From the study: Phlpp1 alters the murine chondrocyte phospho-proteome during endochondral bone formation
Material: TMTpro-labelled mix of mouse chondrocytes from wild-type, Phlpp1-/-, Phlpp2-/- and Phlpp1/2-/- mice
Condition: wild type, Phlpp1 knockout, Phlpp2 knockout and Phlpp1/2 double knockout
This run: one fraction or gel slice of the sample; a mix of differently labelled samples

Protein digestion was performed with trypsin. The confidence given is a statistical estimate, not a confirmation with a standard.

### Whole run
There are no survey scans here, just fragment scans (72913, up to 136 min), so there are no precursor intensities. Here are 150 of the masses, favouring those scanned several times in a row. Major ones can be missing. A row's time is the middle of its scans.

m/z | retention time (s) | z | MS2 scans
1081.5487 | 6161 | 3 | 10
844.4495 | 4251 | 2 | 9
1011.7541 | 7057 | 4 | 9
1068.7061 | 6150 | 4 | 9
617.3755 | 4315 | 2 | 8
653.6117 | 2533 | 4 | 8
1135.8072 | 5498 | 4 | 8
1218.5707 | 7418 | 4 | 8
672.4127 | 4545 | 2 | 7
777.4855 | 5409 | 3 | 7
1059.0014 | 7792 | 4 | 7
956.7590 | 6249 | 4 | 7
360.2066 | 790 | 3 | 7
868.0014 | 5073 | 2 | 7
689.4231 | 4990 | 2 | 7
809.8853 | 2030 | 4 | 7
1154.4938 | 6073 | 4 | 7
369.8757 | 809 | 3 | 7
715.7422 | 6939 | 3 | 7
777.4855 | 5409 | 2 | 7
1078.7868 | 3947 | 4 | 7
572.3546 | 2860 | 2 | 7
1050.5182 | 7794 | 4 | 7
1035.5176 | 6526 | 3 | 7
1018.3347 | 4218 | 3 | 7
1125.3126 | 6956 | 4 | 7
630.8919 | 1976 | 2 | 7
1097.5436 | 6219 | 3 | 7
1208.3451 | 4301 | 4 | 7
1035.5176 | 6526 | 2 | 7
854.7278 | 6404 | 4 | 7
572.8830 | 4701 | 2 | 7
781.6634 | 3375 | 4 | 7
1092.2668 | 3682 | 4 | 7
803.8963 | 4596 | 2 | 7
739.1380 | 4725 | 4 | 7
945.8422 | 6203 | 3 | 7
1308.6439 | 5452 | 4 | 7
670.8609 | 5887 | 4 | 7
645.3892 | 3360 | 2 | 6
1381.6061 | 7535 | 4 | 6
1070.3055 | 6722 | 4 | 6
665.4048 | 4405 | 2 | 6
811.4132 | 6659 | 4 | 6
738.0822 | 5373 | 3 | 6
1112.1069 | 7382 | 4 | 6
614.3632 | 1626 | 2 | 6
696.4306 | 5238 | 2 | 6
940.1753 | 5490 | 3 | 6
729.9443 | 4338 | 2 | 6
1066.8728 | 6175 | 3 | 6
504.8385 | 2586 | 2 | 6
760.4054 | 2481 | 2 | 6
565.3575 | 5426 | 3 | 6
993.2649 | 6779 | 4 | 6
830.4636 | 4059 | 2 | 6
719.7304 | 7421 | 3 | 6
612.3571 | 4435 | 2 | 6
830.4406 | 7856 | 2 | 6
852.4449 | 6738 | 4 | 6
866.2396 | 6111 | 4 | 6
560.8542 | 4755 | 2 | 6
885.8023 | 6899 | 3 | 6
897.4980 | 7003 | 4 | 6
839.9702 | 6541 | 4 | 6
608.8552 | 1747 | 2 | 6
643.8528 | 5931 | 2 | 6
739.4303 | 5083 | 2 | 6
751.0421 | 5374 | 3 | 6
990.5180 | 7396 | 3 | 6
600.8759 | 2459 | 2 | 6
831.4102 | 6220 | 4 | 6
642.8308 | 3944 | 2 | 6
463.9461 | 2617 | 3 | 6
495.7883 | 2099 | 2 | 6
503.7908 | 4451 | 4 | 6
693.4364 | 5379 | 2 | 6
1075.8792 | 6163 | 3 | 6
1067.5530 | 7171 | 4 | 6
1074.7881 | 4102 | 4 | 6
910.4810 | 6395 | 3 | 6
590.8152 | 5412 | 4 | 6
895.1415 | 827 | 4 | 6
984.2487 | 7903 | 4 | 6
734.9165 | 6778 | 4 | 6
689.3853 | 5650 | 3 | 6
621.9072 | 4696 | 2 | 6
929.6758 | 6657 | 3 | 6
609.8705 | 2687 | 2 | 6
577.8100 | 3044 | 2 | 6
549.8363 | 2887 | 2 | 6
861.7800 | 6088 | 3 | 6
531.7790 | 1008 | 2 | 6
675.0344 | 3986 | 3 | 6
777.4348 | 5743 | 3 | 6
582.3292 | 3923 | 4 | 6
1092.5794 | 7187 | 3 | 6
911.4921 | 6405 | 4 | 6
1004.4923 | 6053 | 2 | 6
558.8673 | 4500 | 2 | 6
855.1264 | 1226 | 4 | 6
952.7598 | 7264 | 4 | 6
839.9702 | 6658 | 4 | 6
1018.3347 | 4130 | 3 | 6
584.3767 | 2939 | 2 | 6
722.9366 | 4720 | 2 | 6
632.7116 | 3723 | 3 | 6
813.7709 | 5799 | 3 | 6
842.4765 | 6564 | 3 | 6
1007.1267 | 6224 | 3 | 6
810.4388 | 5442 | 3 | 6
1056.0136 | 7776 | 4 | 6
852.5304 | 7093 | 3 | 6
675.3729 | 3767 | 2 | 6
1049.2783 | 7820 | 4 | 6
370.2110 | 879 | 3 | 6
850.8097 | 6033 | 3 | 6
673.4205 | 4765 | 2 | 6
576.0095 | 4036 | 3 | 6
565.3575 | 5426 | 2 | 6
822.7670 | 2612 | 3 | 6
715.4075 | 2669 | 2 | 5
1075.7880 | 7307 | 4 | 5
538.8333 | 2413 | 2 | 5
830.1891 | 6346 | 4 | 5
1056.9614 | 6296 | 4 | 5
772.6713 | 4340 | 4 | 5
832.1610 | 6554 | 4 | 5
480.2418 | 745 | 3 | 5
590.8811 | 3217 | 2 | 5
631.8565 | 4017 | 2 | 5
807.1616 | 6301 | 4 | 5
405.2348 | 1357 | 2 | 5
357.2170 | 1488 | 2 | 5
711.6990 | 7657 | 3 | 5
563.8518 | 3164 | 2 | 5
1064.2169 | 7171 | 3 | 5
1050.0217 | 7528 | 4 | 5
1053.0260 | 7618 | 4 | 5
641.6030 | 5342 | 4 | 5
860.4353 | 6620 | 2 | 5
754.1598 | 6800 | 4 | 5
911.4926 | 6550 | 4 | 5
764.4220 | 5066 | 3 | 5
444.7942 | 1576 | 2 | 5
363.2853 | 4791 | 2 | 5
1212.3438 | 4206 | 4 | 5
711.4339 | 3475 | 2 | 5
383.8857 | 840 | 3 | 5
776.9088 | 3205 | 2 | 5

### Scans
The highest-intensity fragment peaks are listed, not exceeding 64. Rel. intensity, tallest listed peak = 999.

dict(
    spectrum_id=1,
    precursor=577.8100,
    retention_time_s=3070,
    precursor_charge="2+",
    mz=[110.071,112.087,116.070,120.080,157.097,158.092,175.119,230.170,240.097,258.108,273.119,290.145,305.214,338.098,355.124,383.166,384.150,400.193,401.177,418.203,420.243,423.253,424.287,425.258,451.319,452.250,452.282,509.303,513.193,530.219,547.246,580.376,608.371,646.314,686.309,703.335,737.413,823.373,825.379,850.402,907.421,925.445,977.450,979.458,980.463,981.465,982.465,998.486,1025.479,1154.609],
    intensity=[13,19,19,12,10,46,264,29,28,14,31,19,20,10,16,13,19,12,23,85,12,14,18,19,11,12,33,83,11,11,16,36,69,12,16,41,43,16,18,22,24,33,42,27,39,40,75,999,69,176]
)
Top candidate: [TMTpro]-FGVEQDR, probability 0.99
From: Src substrate cortactin (Cttn, Q60598)
Explained peaks:
| m/z | ion |
|---|---|
| 112.087 | Imm-R-NH3 |
| 120.080 | Imm-F |
| 158.092 | y1-NH3 |
| 175.119 | y1 |
| 273.119 | y2-NH3 |
| 290.145 | y2 |
| 305.214 | intact tag |
| 400.193 | y3-H2O |
| 401.177 | y3-NH3 |
| 418.203 | y3 |
| 424.287 | a1 |
| 452.282 | b1 |
| 509.303 | b2 |
| 530.219 | y4-NH3 |
| 547.246 | y4 |
| 580.376 | a3 |
| 608.371 | b3 |
| 646.314 | y5 |
| 686.309 | y6-NH3 |
| 703.335 | y6 |
| 737.413 | b4 |
| 1154.609 | p |

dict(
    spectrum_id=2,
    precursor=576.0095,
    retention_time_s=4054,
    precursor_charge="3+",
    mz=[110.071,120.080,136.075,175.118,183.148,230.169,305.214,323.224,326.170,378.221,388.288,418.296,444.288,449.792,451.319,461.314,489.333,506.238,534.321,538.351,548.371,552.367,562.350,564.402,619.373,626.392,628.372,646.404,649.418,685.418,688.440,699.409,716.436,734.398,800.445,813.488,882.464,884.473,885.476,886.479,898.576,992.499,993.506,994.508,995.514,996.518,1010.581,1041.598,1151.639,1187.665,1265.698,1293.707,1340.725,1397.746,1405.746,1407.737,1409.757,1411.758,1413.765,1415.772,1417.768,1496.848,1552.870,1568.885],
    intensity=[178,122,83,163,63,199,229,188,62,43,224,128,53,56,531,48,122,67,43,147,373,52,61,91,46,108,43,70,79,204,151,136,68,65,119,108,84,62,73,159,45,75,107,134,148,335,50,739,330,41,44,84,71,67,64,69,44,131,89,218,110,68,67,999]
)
Top candidate: [TMTpro]-RPSAPIDFSK[TMTpro], probability 0.99
From: LRP chaperone MESD (Mesd, Q9ERE7)
Explained peaks:
| m/z | ion |
|---|---|
| 120.080 | Imm-F |
| 305.214 | intact tag |
| 326.170 | int(PID) |
| 451.319 | y1 |
| 461.314 | b1 |
| 538.351 | y2 |
| 628.372 | b3-NH3 |
| 685.418 | y3 |
| 688.440 | a4 |
| 699.409 | b4-NH3 |
| 716.436 | b4 |
| 800.445 | y4 |
| 813.488 | b5 |
| 1010.581 | y6 |
| 1041.598 | b7 |
| 1265.698 | y9 |

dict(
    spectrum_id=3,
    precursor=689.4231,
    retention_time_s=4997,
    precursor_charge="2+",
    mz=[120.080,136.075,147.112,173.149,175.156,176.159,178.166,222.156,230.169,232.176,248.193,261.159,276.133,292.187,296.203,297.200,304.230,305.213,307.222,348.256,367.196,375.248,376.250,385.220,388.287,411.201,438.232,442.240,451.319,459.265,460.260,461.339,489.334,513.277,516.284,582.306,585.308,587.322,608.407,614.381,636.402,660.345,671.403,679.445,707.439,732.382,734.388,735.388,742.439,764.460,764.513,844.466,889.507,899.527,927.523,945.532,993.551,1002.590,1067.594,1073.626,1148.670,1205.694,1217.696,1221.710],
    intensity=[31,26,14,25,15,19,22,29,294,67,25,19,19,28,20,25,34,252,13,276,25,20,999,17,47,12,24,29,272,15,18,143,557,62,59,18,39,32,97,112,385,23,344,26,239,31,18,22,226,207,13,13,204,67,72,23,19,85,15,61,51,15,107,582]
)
Top candidate: [TMTpro]-AIFAGYK[TMTpro], probability 0.99
From: Large ribosomal subunit protein eL33 (Rpl35a, O55142)
Explained peaks:
| m/z | ion |
|---|---|
| 120.080 | Imm-F |
| 136.075 | Imm-Y |
| 261.159 | int(IF) |
| 276.133 | int(FAG) |
| 305.213 | intact tag |
| 348.256 | a1 |
| 376.250 | b1 |
| 451.319 | y1 |
| 461.339 | a2 |
| 489.334 | b2 |
| 608.407 | a3 |
| 614.381 | y2 |
| 636.402 | b3 |
| 671.403 | y3 |
| 679.445 | a4 |
| 707.439 | b4 |
| 742.439 | y4 |
| 764.460 | b5 |
| 889.507 | y5 |
| 899.527 | a6 |
| 927.523 | b6 |
| 1002.590 | y6 |

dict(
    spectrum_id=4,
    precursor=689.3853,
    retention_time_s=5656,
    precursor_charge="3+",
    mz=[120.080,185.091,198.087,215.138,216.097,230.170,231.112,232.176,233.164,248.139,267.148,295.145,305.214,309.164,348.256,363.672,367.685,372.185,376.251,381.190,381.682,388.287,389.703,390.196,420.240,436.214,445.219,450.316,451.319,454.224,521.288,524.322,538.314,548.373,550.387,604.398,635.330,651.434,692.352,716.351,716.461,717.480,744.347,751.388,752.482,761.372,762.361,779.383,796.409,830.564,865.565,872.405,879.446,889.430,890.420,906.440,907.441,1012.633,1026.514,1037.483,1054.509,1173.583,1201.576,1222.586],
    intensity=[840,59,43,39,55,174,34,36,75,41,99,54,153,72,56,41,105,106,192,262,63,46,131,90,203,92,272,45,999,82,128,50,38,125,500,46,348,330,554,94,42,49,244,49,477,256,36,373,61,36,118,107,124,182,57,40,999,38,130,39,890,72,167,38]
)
Top candidate: [TMTpro]-DTNGSQFFITTVK[TMTpro], probability 0.99
From: Peptidyl-prolyl cis-trans isomerase B (Ppib, P24369)
Explained peaks:
| m/z | ion |
|---|---|
| 120.080 | Imm-F |
| 198.087 | int(TN-H2O) |
| 215.138 | int(IT) |
| 216.097 | int(TN) |
| 267.148 | int(FF-CO) |
| 295.145 | int(FF) |
| 305.214 | intact tag |
| 420.240 | b1 |
| 451.319 | y1 |
| 521.288 | b2 |
| 550.387 | y2 |
| 635.330 | b3 |
| 651.434 | y3 |
| 692.352 | b4 |
| 751.388 | a5 |
| 752.482 | y4 |
| 761.372 | b5-H2O |
| 762.361 | b5-NH3 |
| 779.383 | b5 |
| 865.565 | y5 |
| 879.446 | a6 |
| 889.430 | b6-H2O |
| 890.420 | b6-NH3 |
| 907.441 | b6 |
| 1012.633 | y6 |
| 1026.514 | a7 |
| 1037.483 | b7-NH3 |
| 1054.509 | b7 |
| 1173.583 | a8 |
| 1201.576 | b8 |

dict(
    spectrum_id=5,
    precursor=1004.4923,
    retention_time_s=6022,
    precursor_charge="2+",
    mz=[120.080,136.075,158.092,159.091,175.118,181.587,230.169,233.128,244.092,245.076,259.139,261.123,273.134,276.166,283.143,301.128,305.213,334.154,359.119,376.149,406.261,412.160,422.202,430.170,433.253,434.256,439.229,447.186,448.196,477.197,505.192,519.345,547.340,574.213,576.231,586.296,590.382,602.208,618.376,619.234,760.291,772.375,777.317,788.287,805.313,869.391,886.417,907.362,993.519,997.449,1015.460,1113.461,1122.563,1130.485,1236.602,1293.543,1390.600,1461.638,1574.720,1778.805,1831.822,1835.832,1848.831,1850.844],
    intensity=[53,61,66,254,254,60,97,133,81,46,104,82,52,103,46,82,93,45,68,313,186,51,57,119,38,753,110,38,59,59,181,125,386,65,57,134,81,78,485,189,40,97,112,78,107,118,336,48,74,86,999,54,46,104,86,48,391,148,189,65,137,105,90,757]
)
Top candidate: [TMTpro]-ELAPYDENWFYTR, probability 0.99
From: Small ribosomal subunit protein eS19 (Rps19, Q9CZX8)
Explained peaks:
| m/z | ion |
|---|---|
| 120.080 | Imm-F |
| 136.075 | Imm-Y |
| 158.092 | y1-NH3 |
| 159.091 | Imm-W |
| 175.118 | y1 |
| 233.128 | int(PY-CO) |
| 244.092 | int(EN) |
| 245.076 | int(DE) |
| 259.139 | y2-NH3 |
| 261.123 | int(PY) |
| 273.134 | int(NW-CO) |
| 276.166 | y2 |
| 301.128 | int(NW) |
| 305.213 | intact tag |
| 334.154 | int(WF) |
| 359.119 | int(DEN) |
| 376.149 | int(PYD) |
| 406.261 | a1 |
| 412.160 | int(ENW-H2O) |
| 422.202 | y3-NH3 |
| 430.170 | int(ENW) |
| 434.256 | b1 |
| 439.229 | y3 |
| 447.186 | int(APYD) |
| 448.196 | int(NWF) |
| 505.192 | int(PYDE) |
| 519.345 | a2 |
| 547.340 | b2 |
| 586.296 | y4 |
| 590.382 | a3 |
| 618.376 | b3 |
| 619.234 | int(PYDEN) |
| 772.375 | y5 |
| 805.313 | int(PYDENW) |
| 869.391 | y6-NH3 |
| 886.417 | y6 |
| 993.519 | b6 |
| 997.449 | y7-H2O |
| 1015.460 | y7 |
| 1113.461 | y8-NH3 |
| 1122.563 | b7 |
| 1130.485 | y8 |
| 1236.602 | b8 |
| 1293.543 | y9 |
| 1390.600 | y10 |
| 1461.638 | y11 |
| 1574.720 | y12 |

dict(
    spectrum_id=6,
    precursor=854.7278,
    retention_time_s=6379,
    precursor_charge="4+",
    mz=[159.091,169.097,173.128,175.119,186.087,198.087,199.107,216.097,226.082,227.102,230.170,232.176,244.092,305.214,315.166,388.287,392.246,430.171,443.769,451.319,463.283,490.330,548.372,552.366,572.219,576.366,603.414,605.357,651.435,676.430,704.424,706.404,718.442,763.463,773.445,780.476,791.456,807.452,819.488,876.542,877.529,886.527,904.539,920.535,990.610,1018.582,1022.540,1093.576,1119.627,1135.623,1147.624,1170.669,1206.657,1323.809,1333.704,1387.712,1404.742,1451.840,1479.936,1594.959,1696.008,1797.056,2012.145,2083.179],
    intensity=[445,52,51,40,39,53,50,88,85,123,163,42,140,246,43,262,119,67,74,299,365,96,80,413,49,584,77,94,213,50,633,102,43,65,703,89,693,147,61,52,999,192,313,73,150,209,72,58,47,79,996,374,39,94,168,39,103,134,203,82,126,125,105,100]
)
Top candidate: [TMTpro]-SALQSINEWASQTTDGK[TMTpro]LPEVTK[TMTpro], probability 0.99
From: Serpin H1 (Serpinh1, P19324)
Explained peaks:
| m/z | ion |
|---|---|
| 159.091 | Imm-W |
| 198.087 | int(QS-H2O) |
| 199.107 | int(PE-CO) |
| 216.097 | int(QS) |
| 226.082 | int(NE-H2O) |
| 227.102 | int(PE) |
| 244.092 | int(NE) |
| 305.214 | intact tag |
| 315.166 | int(SIN) |
| 392.246 | b1 |
| 430.171 | int(NEW) |
| 451.319 | y1 |
| 463.283 | b2 |
| 490.330 | int(GK[TMTpro]) |
| 548.372 | a3 |
| 552.366 | y2 |
| 576.366 | b3 |
| 603.414 | int(GK[TMTpro]L) |
| 605.357 | int(DGK[TMTpro]) |
| 651.435 | y3 |
| 676.430 | a4 |
| 704.424 | b4 |
| 706.404 | int(TDGK[TMTpro]) |
| 718.442 | int(DGK[TMTpro]L) |
| 763.463 | a5 |
| 773.445 | b5-H2O |
| 780.476 | y4 |
| 791.456 | b5 |
| 876.542 | a6 |
| 877.529 | y5 |
| 886.527 | b6-H2O |
| 904.539 | b6 |
| 990.610 | y6 |
| 1018.582 | b7 |
| 1119.627 | a8 |
| 1147.624 | b8 |
| 1333.704 | b9 |
| 1387.712 | b10-NH3 |
| 1404.742 | b10 |
| 1479.936 | y8 |
| 1594.959 | y9 |
| 1696.008 | y10 |
| 1797.056 | y11 |
| 2012.145 | y13 |
| 2083.179 | y14 |

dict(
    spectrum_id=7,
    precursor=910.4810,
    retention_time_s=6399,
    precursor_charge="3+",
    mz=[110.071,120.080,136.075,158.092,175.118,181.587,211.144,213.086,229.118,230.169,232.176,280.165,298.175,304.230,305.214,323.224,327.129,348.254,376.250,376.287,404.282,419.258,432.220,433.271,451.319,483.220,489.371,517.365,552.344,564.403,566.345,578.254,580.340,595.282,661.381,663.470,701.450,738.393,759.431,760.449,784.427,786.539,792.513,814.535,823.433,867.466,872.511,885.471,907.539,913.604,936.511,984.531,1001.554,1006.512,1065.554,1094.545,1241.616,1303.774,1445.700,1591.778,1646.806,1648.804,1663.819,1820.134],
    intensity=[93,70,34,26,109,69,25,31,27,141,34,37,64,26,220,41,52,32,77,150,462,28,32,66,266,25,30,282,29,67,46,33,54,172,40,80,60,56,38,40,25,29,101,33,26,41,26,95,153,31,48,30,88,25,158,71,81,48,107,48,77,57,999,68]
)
Top candidate: [TMTpro]-GM[Oxidation]SLNLEPDNVGVVVFGN[Deamidated]DK[TMTpro], probability 0.95
From: ATP synthase F(1) complex subunit alpha, mitochondrial (Atp5f1a, Q03265)
Explained peaks:
| m/z | ion |
|---|---|
| 120.080 | Imm-F |
| 305.214 | intact tag |
| 451.319 | y1 |
| 566.345 | y2 |
| 738.393 | y4 |
| 759.431 | b5-CH4SO |
| 823.433 | b5 |
| 872.511 | b6-CH4SO |
| 936.511 | b6 |
| 984.531 | y6 |
| 1001.554 | b7-CH4SO |
| 1065.554 | b7 |

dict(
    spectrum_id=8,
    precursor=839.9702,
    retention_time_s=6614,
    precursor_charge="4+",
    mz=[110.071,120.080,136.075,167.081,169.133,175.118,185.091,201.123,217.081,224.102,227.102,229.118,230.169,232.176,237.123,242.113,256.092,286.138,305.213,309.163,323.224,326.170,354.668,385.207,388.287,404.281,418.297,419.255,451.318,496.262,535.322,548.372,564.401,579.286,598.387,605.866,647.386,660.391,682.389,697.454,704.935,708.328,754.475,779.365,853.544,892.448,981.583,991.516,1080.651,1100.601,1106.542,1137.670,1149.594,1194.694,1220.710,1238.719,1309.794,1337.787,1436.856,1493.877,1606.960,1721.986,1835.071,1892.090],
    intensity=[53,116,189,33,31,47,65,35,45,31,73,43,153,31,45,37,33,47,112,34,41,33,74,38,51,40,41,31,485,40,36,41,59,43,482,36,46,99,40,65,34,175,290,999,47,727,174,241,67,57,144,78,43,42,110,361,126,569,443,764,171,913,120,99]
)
Top candidate: [TMTpro]-K[TMTpro]EDVGTVVGIDLGTTYSC[Carbamidomethyl]VGVFK[TMTpro], probability 0.99
From: Endoplasmic reticulum chaperone BiP (Hspa5, P20029)
Explained peaks:
| m/z | ion |
|---|---|
| 120.080 | Imm-F |
| 136.075 | Imm-Y |
| 201.123 | int(TV) |
| 229.118 | int(ID) |
| 286.138 | int(GID) |
| 305.213 | intact tag |
| 385.207 | int(VGID) |
| 451.318 | y1 |
| 598.387 | y2 |
| 660.391 | b7-H2O^2 |
| 697.454 | y3 |
| 754.475 | y4 |
| 853.544 | y5 |
| 981.583 | b3 |
| 1080.651 | b4 |
| 1100.601 | y7 |
| 1137.670 | b5 |
| 1220.710 | b6-H2O |
| 1238.719 | b6 |
| 1309.794 | a7 |
| 1337.787 | b7 |
| 1436.856 | b8 |
| 1493.877 | b9 |
| 1606.960 | b10 |
| 1721.986 | b11 |
| 1835.071 | b12 |
| 1892.090 | b13 |

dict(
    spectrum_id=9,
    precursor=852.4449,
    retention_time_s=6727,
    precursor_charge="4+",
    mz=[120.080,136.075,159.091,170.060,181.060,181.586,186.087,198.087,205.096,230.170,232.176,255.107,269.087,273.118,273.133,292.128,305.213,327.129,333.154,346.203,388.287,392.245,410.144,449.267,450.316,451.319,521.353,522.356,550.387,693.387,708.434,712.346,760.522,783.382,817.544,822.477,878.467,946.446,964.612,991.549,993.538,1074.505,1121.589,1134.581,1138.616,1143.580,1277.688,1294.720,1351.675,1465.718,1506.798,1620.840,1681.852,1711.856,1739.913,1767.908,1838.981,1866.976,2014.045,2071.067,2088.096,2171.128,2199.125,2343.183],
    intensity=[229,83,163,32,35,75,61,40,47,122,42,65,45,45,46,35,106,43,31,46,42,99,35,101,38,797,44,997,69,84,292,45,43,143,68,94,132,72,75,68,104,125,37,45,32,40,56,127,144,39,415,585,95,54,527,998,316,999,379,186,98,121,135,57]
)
Top candidate: [TMTpro]-SGPFGQIFRPDNFVFGQSGAGNNWAK[TMTpro], probability 0.99
From: Tubulin beta-5 chain (Tubb5, P99024) (or a close relative)
Explained peaks:
| m/z | ion |
|---|---|
| 120.080 | Imm-F |
| 159.091 | Imm-W |
| 186.087 | int(GQ) |
| 205.096 | int(FG) |
| 255.107 | int(GQS-H2O) |
| 273.118 | int(GQS) |
| 305.213 | intact tag |
| 327.129 | int(PDN) |
| 333.154 | int(FGQ) |
| 346.203 | y3-NH3^2 |
| 392.245 | b1 |
| 449.267 | b2 |
| 451.319 | y1 |
| 522.356 | y2 |
| 693.387 | b4 |
| 708.434 | y3 |
| 822.477 | y4 |
| 878.467 | b6 |
| 991.549 | b7 |
| 993.538 | y6 |
| 1121.589 | y8 |
| 1134.581 | b18-H2O^2 |
| 1138.616 | b8 |
| 1143.580 | b18^2 |
| 1277.688 | b9-NH3 |
| 1294.720 | b9 |
| 1506.798 | b11 |
| 1620.840 | b12 |
| 1739.913 | a13 |
| 1767.908 | b13 |
| 1838.981 | a14 |
| 1866.976 | b14 |
| 2014.045 | b15 |
| 2071.067 | b16 |
| 2171.128 | a17 |
| 2199.125 | b17 |
| 2343.183 | b19 |

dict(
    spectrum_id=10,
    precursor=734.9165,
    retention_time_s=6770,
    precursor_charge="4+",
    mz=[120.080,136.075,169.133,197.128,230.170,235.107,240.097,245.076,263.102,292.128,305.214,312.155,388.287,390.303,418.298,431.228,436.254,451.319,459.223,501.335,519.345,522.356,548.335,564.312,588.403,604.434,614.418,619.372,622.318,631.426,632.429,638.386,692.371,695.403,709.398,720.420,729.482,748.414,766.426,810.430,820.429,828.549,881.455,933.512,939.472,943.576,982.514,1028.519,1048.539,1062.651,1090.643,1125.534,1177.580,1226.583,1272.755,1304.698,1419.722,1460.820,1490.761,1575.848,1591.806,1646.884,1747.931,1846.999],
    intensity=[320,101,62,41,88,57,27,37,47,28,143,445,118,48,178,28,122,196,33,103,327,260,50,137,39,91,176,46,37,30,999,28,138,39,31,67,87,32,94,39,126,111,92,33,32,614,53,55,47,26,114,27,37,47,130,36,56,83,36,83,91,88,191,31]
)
Top candidate: [TMTpro]-ITLPVDFVTADK[TMTpro]FDEN[Deamidated]AK[TMTpro], probability 0.95
From: Phosphoglycerate kinase 1 (Pgk1, P09411)
Explained peaks:
| m/z | ion |
|---|---|
| 120.080 | Imm-F |
| 169.133 | int(PV-CO) |
| 197.128 | int(PV) |
| 235.107 | int(DF-CO) |
| 245.076 | int(DE) |
| 263.102 | int(DF) |
| 305.214 | intact tag |
| 312.155 | int(PVD) |
| 390.303 | a1 |
| 418.298 | b1 |
| 451.319 | y1 |
| 459.223 | int(PVDF) |
| 501.335 | b2-H2O |
| 519.345 | b2 |
| 522.356 | y2 |
| 548.335 | int(DK[TMTpro]) |
| 604.434 | a3 |
| 614.418 | b3-H2O |
| 619.372 | y3-H2O |
| 632.429 | b3 |
| 695.403 | int(DK[TMTpro]F) |
| 720.420 | int(TADK[TMTpro]) |
| 729.482 | b4 |
| 748.414 | y4-H2O |
| 766.426 | y4 |
| 810.430 | int(DK[TMTpro]FD) |
| 828.549 | b5 |
| 881.455 | y5 |
| 943.576 | b6 |
| 1028.519 | y6 |
| 1062.651 | a7 |
| 1090.643 | b7 |
| 1272.755 | b9-H2O |
| 1460.820 | y7 |
| 1575.848 | y8 |
| 1646.884 | y9 |
| 1747.931 | y10 |
| 1846.999 | y11 |

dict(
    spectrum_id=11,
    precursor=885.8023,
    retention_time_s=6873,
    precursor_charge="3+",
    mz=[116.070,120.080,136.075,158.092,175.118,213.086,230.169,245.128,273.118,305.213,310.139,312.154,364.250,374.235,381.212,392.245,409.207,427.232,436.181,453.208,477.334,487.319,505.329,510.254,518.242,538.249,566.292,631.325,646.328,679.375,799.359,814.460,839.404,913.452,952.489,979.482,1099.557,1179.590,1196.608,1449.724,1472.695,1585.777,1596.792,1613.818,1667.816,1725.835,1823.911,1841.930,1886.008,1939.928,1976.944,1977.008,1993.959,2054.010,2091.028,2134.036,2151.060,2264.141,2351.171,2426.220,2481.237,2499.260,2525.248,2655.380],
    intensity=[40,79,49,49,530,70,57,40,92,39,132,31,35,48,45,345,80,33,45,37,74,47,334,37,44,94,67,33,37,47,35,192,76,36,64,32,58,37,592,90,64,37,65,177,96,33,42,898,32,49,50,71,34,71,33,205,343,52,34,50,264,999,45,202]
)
Top candidate: [TMTpro]-SLPPDVEFNRPFLC[Carbamidomethyl]ILYDR, probability 0.99
From: Alpha-1-antiproteinase (SERPINA1, P34955, Bos taurus), a common contaminant
Explained peaks:
| m/z | ion |
|---|---|
| 120.080 | Imm-F |
| 136.075 | Imm-Y |
| 158.092 | y1-NH3 |
| 175.118 | y1 |
| 213.086 | int(PD) |
| 245.128 | int(PF) |
| 273.118 | y2-NH3 |
| 305.213 | intact tag |
| 310.139 | int(PPD) |
| 312.154 | int(PDV) |
| 364.250 | a1 |
| 392.245 | b1 |
| 409.207 | int(PPDV) |
| 436.181 | y3-NH3 |
| 453.208 | y3 |
| 477.334 | a2 |
| 487.319 | b2-H2O |
| 505.329 | b2 |
| 518.242 | int(PFLC[Carbamidomethyl]) |
| 538.249 | int(PPDVE) |
| 566.292 | y4 |
| 631.325 | int(PFLC[Carbamidomethyl]I) |
| 679.375 | y5 |
| 814.460 | b5 |
| 839.404 | y6 |
| 952.489 | y7 |
| 1099.557 | y8 |
| 1179.590 | y9-NH3 |
| 1196.608 | y9 |
| 1449.724 | y11-NH3 |
| 1596.792 | y12-NH3 |
| 1613.818 | y12 |
| 1725.835 | y13-NH3 |
| 1823.911 | y14-H2O |
| 1841.930 | y14 |
| 1939.928 | y15-NH3 |
| 1977.008 | b14 |
| 2054.010 | y16 |
| 2134.036 | y17-NH3 |
| 2151.060 | y17 |
| 2264.141 | y18 |
| 2655.380 | p |

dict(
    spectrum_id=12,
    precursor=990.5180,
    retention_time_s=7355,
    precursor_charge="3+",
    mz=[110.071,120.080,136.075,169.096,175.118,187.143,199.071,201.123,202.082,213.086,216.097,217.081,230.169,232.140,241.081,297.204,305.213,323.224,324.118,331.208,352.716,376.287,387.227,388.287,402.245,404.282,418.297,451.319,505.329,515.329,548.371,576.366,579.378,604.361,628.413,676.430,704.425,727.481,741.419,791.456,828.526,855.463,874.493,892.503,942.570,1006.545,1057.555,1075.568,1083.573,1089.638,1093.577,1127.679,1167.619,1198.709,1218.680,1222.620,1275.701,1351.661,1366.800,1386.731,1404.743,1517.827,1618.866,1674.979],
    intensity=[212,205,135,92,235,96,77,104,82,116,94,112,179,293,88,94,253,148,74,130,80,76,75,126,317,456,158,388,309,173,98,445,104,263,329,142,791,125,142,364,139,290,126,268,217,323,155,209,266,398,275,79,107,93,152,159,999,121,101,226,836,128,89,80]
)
Top candidate: [TMTpro]-VTAQSTNSEETIEGEFNTVLLAVGR, probability 0.99
From: Thioredoxin reductase 1, cytoplasmic (Txnrd1, Q9JMH6)
Explained peaks:
| m/z | ion |
|---|---|
| 120.080 | Imm-F |
| 175.118 | y1 |
| 199.071 | int(SE-H2O) |
| 201.123 | int(TV) |
| 202.082 | int(NS) |
| 216.097 | int(QS) |
| 217.081 | int(SE) |
| 232.140 | y2 |
| 305.213 | intact tag |
| 331.208 | y3 |
| 376.287 | a1 |
| 402.245 | y4 |
| 404.282 | b1 |
| 505.329 | b2 |
| 515.329 | y5 |
| 548.371 | a3 |
| 576.366 | b3 |
| 628.413 | y6 |
| 676.430 | a4 |
| 704.425 | b4 |
| 727.481 | y7 |
| 791.456 | b5 |
| 828.526 | y8 |
| 874.493 | b6-H2O |
| 892.503 | b6 |
| 942.570 | y9 |
| 1006.545 | b7 |
| 1075.568 | b8-H2O |
| 1089.638 | y10 |
| 1093.577 | b8 |
| 1218.680 | y11 |
| 1222.620 | b9 |
| 1275.701 | y12 |
| 1351.661 | b10 |
| 1386.731 | y13-H2O |
| 1404.743 | y13 |
| 1517.827 | y14 |
| 1618.866 | y15 |

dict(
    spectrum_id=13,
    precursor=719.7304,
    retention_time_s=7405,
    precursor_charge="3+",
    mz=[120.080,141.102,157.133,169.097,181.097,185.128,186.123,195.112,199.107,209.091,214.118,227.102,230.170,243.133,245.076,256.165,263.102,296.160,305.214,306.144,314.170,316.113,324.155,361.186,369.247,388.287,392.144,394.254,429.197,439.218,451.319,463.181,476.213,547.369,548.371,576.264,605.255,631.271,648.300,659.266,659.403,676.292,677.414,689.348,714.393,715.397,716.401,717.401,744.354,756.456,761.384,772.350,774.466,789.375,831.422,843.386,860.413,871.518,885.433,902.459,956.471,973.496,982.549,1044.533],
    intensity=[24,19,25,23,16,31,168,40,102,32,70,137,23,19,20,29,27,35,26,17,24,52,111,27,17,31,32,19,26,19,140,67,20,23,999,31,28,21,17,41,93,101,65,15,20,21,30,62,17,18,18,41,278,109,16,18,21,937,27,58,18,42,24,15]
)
Top candidate: NVFDEAILAALEPPEPK[TMTpro], probability 0.99
From: Cell division control protein 42 homolog (Cdc42, P60766)
Explained peaks:
| m/z | ion |
|---|---|
| 120.080 | Imm-F |
| 157.133 | int(AI-CO) |
| 185.128 | int(AI) |
| 186.123 | a2 |
| 195.112 | int(PP) |
| 199.107 | int(EP-CO) |
| 209.091 | int(EP-H2O) |
| 214.118 | b2 |
| 227.102 | int(EP) |
| 243.133 | int(LE) |
| 245.076 | int(DE) |
| 256.165 | int(LAA) |
| 263.102 | int(FD) |
| 296.160 | int(EAI-H2O) |
| 305.214 | intact tag |
| 306.144 | int(EPP-H2O) |
| 314.170 | int(EAI) |
| 316.113 | int(DEA) |
| 324.155 | int(EPP) |
| 361.186 | b3 |
| 369.247 | int(AILA) |
| 392.144 | int(FDE) |
| 429.197 | int(DEAI) |
| 451.319 | y1 |
| 463.181 | int(FDEA) |
| 476.213 | b4 |
| 548.371 | y2 |
| 605.255 | b5 |
| 648.300 | a6 |
| 659.266 | b6-NH3 |
| 659.403 | y3-H2O |
| 676.292 | b6 |
| 677.414 | y3 |
| 756.456 | y4-H2O |
| 761.384 | a7 |
| 772.350 | b7-NH3 |
| 774.466 | y4 |
| 789.375 | b7 |
| 871.518 | y5 |
| 885.433 | b8-NH3 |
| 902.459 | b8 |
| 956.471 | b9-NH3 |
| 973.496 | b9 |
| 982.549 | y6-H2O |
| 1044.533 | b10 |

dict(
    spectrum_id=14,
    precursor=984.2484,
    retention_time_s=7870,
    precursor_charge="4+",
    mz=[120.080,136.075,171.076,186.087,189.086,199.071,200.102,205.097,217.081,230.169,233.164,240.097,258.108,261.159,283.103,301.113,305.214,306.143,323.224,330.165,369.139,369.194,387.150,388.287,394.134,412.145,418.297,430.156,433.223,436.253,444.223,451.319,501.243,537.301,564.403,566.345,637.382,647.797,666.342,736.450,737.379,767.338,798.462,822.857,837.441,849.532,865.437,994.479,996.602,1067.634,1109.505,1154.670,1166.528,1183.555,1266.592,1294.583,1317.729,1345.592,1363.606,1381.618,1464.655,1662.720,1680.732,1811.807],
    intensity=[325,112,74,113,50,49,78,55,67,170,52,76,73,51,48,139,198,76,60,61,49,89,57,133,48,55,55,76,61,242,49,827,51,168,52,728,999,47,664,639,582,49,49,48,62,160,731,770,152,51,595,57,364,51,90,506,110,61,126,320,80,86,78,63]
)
Top candidate: [TMTpro]-MTEAQEDGQSTSELIGQFGVGFYSAFLVADK[TMTpro], probability 0.99
From: Endoplasmin (Hsp90b1, P08113)
Explained peaks:
| m/z | ion |
|---|---|
| 120.080 | Imm-F |
| 136.075 | Imm-Y |
| 171.076 | int(ST-H2O) |
| 186.087 | int(GQ) |
| 189.086 | int(ST) |
| 199.071 | int(SE-H2O) |
| 200.102 | int(AQ) |
| 205.097 | int(FG) |
| 217.081 | int(SE) |
| 233.164 | int(FL-CO) |
| 240.097 | int(QE-H2O) |
| 258.108 | int(QE) |
| 261.159 | int(FL) |
| 301.113 | int(DGQ) |
| 305.214 | intact tag |
| 306.143 | int(SAF) |
| 330.165 | int(SEL) |
| 430.156 | int(QEDG) |
| 436.253 | b1 |
| 451.319 | y1 |
| 537.301 | b2 |
| 566.345 | y2 |
| 637.382 | y3 |
| 666.342 | b3 |
| 736.450 | y4 |
| 737.379 | b4 |
| 837.441 | a5 |
| 849.532 | y5 |
| 865.437 | b5 |
| 994.479 | b6 |
| 996.602 | y6 |
| 1067.634 | y7 |
| 1109.505 | b7 |
| 1154.670 | y8 |
| 1166.528 | b8 |
| 1266.592 | a9 |
| 1294.583 | b9 |
| 1317.729 | y9 |
| 1363.606 | b10-H2O |
| 1381.618 | b10 |
| 1464.655 | b11-H2O |
| 1680.732 | b13-H2O |
| 1811.807 | b14 |

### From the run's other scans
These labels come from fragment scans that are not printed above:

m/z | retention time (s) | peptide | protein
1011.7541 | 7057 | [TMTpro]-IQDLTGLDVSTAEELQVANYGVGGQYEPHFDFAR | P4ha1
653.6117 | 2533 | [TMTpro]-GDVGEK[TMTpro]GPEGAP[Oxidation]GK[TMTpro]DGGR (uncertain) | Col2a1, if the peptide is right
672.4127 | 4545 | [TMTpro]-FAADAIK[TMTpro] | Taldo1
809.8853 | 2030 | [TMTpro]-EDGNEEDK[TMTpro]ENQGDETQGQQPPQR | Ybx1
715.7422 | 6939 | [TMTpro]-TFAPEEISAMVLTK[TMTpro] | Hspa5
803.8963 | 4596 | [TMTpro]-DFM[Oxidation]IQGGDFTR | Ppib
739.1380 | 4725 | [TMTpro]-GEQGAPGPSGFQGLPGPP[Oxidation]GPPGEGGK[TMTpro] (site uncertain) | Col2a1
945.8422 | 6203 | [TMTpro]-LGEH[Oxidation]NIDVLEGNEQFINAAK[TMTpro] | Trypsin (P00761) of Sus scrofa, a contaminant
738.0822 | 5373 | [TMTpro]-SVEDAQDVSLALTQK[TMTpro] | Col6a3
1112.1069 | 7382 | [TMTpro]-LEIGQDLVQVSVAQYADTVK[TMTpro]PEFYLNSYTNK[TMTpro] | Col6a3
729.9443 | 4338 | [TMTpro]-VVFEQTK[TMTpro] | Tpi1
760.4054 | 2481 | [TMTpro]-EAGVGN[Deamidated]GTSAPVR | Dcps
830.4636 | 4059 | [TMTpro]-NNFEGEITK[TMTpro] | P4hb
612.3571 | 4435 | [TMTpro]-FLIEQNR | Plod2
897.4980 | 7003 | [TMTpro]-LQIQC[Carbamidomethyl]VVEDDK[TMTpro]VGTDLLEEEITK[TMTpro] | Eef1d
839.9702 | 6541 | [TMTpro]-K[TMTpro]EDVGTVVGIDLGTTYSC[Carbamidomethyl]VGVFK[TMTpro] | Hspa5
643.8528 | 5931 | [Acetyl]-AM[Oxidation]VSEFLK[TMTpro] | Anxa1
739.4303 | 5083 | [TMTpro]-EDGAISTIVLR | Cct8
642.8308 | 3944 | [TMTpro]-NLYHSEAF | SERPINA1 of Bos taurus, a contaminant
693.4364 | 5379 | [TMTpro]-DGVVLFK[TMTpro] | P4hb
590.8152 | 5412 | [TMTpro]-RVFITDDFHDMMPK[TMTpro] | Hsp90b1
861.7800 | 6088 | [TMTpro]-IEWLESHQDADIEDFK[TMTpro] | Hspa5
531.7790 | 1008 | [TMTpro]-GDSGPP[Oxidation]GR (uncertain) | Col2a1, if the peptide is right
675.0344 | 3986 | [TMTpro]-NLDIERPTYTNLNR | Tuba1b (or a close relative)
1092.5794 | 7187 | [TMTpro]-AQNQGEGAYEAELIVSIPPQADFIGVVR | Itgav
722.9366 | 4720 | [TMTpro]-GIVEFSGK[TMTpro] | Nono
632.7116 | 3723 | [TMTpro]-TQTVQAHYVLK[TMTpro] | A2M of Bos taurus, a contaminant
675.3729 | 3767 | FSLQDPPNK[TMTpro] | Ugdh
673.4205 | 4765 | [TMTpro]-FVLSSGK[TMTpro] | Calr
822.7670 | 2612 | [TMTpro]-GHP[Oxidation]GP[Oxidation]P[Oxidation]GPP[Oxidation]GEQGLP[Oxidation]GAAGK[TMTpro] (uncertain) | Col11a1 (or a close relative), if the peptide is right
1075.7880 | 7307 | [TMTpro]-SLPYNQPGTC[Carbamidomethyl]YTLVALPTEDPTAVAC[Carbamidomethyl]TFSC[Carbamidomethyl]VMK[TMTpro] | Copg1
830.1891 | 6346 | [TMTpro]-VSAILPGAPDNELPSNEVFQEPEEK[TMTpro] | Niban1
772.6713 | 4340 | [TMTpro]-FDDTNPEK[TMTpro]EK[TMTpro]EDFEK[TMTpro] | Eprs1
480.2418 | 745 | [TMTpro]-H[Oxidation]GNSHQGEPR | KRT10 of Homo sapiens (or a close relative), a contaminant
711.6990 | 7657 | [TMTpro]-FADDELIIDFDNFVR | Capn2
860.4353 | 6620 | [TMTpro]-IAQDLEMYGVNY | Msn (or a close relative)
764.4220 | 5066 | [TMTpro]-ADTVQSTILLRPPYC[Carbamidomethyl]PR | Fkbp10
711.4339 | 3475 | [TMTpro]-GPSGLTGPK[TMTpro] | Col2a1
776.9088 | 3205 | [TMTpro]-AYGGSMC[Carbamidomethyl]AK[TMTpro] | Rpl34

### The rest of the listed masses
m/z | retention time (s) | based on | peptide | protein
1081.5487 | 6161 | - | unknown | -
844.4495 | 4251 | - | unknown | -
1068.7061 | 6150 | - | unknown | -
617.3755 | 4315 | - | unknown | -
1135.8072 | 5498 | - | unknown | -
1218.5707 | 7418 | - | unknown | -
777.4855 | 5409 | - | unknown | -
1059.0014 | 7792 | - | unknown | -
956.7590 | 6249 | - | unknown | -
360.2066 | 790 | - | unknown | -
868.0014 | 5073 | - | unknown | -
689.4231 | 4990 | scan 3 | [TMTpro]-AIFAGYK[TMTpro] | Rpl35a
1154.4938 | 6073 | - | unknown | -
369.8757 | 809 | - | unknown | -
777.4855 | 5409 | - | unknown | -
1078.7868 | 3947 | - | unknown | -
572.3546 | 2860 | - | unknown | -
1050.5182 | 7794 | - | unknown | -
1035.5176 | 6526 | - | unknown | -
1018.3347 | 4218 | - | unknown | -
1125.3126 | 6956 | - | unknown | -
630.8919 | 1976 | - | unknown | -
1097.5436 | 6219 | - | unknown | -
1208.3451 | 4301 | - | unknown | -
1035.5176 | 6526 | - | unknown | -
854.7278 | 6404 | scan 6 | [TMTpro]-SALQSINEWASQTTDGK[TMTpro]LPEVTK[TMTpro] | Serpinh1
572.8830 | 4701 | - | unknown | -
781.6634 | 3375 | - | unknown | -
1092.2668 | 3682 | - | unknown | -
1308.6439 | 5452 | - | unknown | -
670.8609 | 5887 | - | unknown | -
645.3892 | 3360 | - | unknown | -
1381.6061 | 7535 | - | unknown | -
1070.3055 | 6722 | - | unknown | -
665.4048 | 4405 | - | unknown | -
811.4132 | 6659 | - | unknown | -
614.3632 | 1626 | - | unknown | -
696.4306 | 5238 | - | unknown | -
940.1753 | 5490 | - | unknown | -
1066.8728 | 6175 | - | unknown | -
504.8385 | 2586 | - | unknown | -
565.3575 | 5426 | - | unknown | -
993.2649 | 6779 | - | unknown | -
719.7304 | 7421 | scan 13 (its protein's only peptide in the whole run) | NVFDEAILAALEPPEPK[TMTpro] | Cdc42 (rests on one peptide)
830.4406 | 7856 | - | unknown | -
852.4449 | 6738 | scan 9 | [TMTpro]-SGPFGQIFRPDNFVFGQSGAGNNWAK[TMTpro] | Tubb5 (or a close relative)
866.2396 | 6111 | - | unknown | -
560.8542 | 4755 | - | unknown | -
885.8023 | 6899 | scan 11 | [TMTpro]-SLPPDVEFNRPFLC[Carbamidomethyl]ILYDR | SERPINA1 of Bos taurus, a contaminant
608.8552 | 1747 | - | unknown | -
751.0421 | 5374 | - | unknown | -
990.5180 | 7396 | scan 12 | [TMTpro]-VTAQSTNSEETIEGEFNTVLLAVGR | Txnrd1
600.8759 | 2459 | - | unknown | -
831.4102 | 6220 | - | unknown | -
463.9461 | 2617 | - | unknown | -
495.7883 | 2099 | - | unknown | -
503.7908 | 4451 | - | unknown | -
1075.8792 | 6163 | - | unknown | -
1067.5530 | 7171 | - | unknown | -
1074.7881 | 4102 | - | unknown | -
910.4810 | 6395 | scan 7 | [TMTpro]-GM[Oxidation]SLNLEPDNVGVVVFGN[Deamidated]DK[TMTpro] | Atp5f1a
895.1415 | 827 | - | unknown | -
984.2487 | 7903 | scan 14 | [TMTpro]-MTEAQEDGQSTSELIGQFGVGFYSAFLVADK[TMTpro] | Hsp90b1
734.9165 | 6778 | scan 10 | [TMTpro]-ITLPVDFVTADK[TMTpro]FDEN[Deamidated]AK[TMTpro] | Pgk1
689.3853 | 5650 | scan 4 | [TMTpro]-DTNGSQFFITTVK[TMTpro] | Ppib
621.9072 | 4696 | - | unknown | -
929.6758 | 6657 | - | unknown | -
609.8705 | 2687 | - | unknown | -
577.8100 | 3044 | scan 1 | [TMTpro]-FGVEQDR | Cttn
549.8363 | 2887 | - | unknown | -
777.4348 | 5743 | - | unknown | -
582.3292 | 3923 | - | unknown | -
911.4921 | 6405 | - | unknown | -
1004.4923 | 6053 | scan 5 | [TMTpro]-ELAPYDENWFYTR | Rps19
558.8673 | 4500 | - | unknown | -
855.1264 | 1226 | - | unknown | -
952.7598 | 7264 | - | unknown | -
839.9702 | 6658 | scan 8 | [TMTpro]-K[TMTpro]EDVGTVVGIDLGTTYSC[Carbamidomethyl]VGVFK[TMTpro] | Hspa5
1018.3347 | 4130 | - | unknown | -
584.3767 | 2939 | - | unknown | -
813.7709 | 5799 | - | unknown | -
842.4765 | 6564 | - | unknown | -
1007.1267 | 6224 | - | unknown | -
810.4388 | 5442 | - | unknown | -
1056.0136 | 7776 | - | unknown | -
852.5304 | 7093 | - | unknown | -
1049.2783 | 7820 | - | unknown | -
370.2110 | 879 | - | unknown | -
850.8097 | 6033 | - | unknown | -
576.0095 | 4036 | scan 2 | [TMTpro]-RPSAPIDFSK[TMTpro] | Mesd
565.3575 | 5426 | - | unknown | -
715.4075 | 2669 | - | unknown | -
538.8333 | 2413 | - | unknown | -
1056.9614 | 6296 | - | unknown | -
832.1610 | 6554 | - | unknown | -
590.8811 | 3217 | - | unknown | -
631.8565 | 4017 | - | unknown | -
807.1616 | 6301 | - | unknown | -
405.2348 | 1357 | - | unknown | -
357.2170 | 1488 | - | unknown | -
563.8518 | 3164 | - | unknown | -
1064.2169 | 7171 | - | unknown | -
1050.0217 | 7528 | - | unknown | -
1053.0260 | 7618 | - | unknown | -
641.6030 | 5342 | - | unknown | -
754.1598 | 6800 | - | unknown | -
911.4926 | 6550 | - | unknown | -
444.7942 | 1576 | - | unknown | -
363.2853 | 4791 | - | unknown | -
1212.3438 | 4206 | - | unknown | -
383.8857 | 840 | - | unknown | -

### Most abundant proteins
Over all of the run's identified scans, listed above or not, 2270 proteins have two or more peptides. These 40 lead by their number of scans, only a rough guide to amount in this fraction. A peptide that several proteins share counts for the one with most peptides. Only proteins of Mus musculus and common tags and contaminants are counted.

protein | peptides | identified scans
Vimentin (Vim, P20152) | 38 | 127
AHNAK nucleoprotein (Ahnak, E9Q616) | 62 | 116
Alpha-enolase (Eno1, P17182) | 26 | 114
Collagen alpha-3(VI) chain (Col6a3, E9PWQ3) | 46 | 113
Ribosome-binding protein 1 (Rrbp1, Q99PL5) | 43 | 102
Collagen alpha-1(II) chain (Col2a1, P28481) | 40 | 99
Plectin (Plec, Q9QXS1) | 57 | 93
Actin, cytoplasmic 2 (Actg1, P63260) | 24 | 90
Elongation factor 1-alpha 1 (Eef1a1, P10126) | 27 | 81
Heat shock cognate 71 kDa protein (Hspa8, P63017) | 26 | 77
Protein disulfide-isomerase (P4hb, P09103) | 25 | 77
Endoplasmic reticulum chaperone BiP (Hspa5, P20029) | 18 | 76
Trypsin (P00761, Sus scrofa), a common contaminant | 9 | 73
Elongation factor 2 (Eef2, P58252) | 33 | 72
Filamin-B (Flnb, Q80X90) | 35 | 71
Fibronectin (Fn1, P11276) | 31 | 70
Serpin H1 (Serpinh1, P19324) | 25 | 67
Phosphoglycerate kinase 1 (Pgk1, P09411) | 21 | 67
Filamin-A (Flna, Q8BTM8) | 27 | 66
Albumin (ALB, P02769, Bos taurus), a common contaminant | 26 | 66
Nucleolin (Ncl, P09405) | 20 | 65
Myosin-9 (Myh9, Q8VDD5) | 38 | 64
Pyruvate kinase PKM (Pkm, P52480) | 27 | 62
Collagen alpha-1(XI) chain (Col11a1, Q61245) | 26 | 62
Glyceraldehyde-3-phosphate dehydrogenase (Gapdh, P16858) | 17 | 62
Clathrin heavy chain 1 (Cltc, Q68FD5) | 29 | 61
Cytoplasmic dynein 1 heavy chain 1 (Dync1h1, Q9JHU4) | 35 | 58
60 kDa heat shock protein, mitochondrial (Hspd1, P63038) | 19 | 57
Keratin, type II cytoskeletal 1 (KRT1, P04264, Homo sapiens), a common contaminant | 22 | 55
Calreticulin (Calr, P14211) | 18 | 55
Histone H4 (H4c1, P62806) | 15 | 55
Endoplasmin (Hsp90b1, P08113) | 19 | 52
ATP synthase F(1) complex catalytic subunit beta, mitochondrial (Atp5f1b, P56480) | 18 | 49
Alpha-2-macroglobulin (A2M, Q7SIH1, Bos taurus), a common contaminant | 21 | 46
Tubulin alpha-1B chain (Tuba1b, P05213) (or a close relative) | 15 | 46
Keratin, type I cytoskeletal 9 (KRT9, P35527, Homo sapiens), a common contaminant | 16 | 45
Talin-1 (Tln1, P26039) | 27 | 44
Heat shock protein HSP 90-beta (Hsp90ab1, P11499) | 23 | 44
ATP synthase F(1) complex subunit alpha, mitochondrial (Atp5f1a, Q03265) | 22 | 44
Y-box-binding protein 1 (Ybx1, P62960) | 4 | 43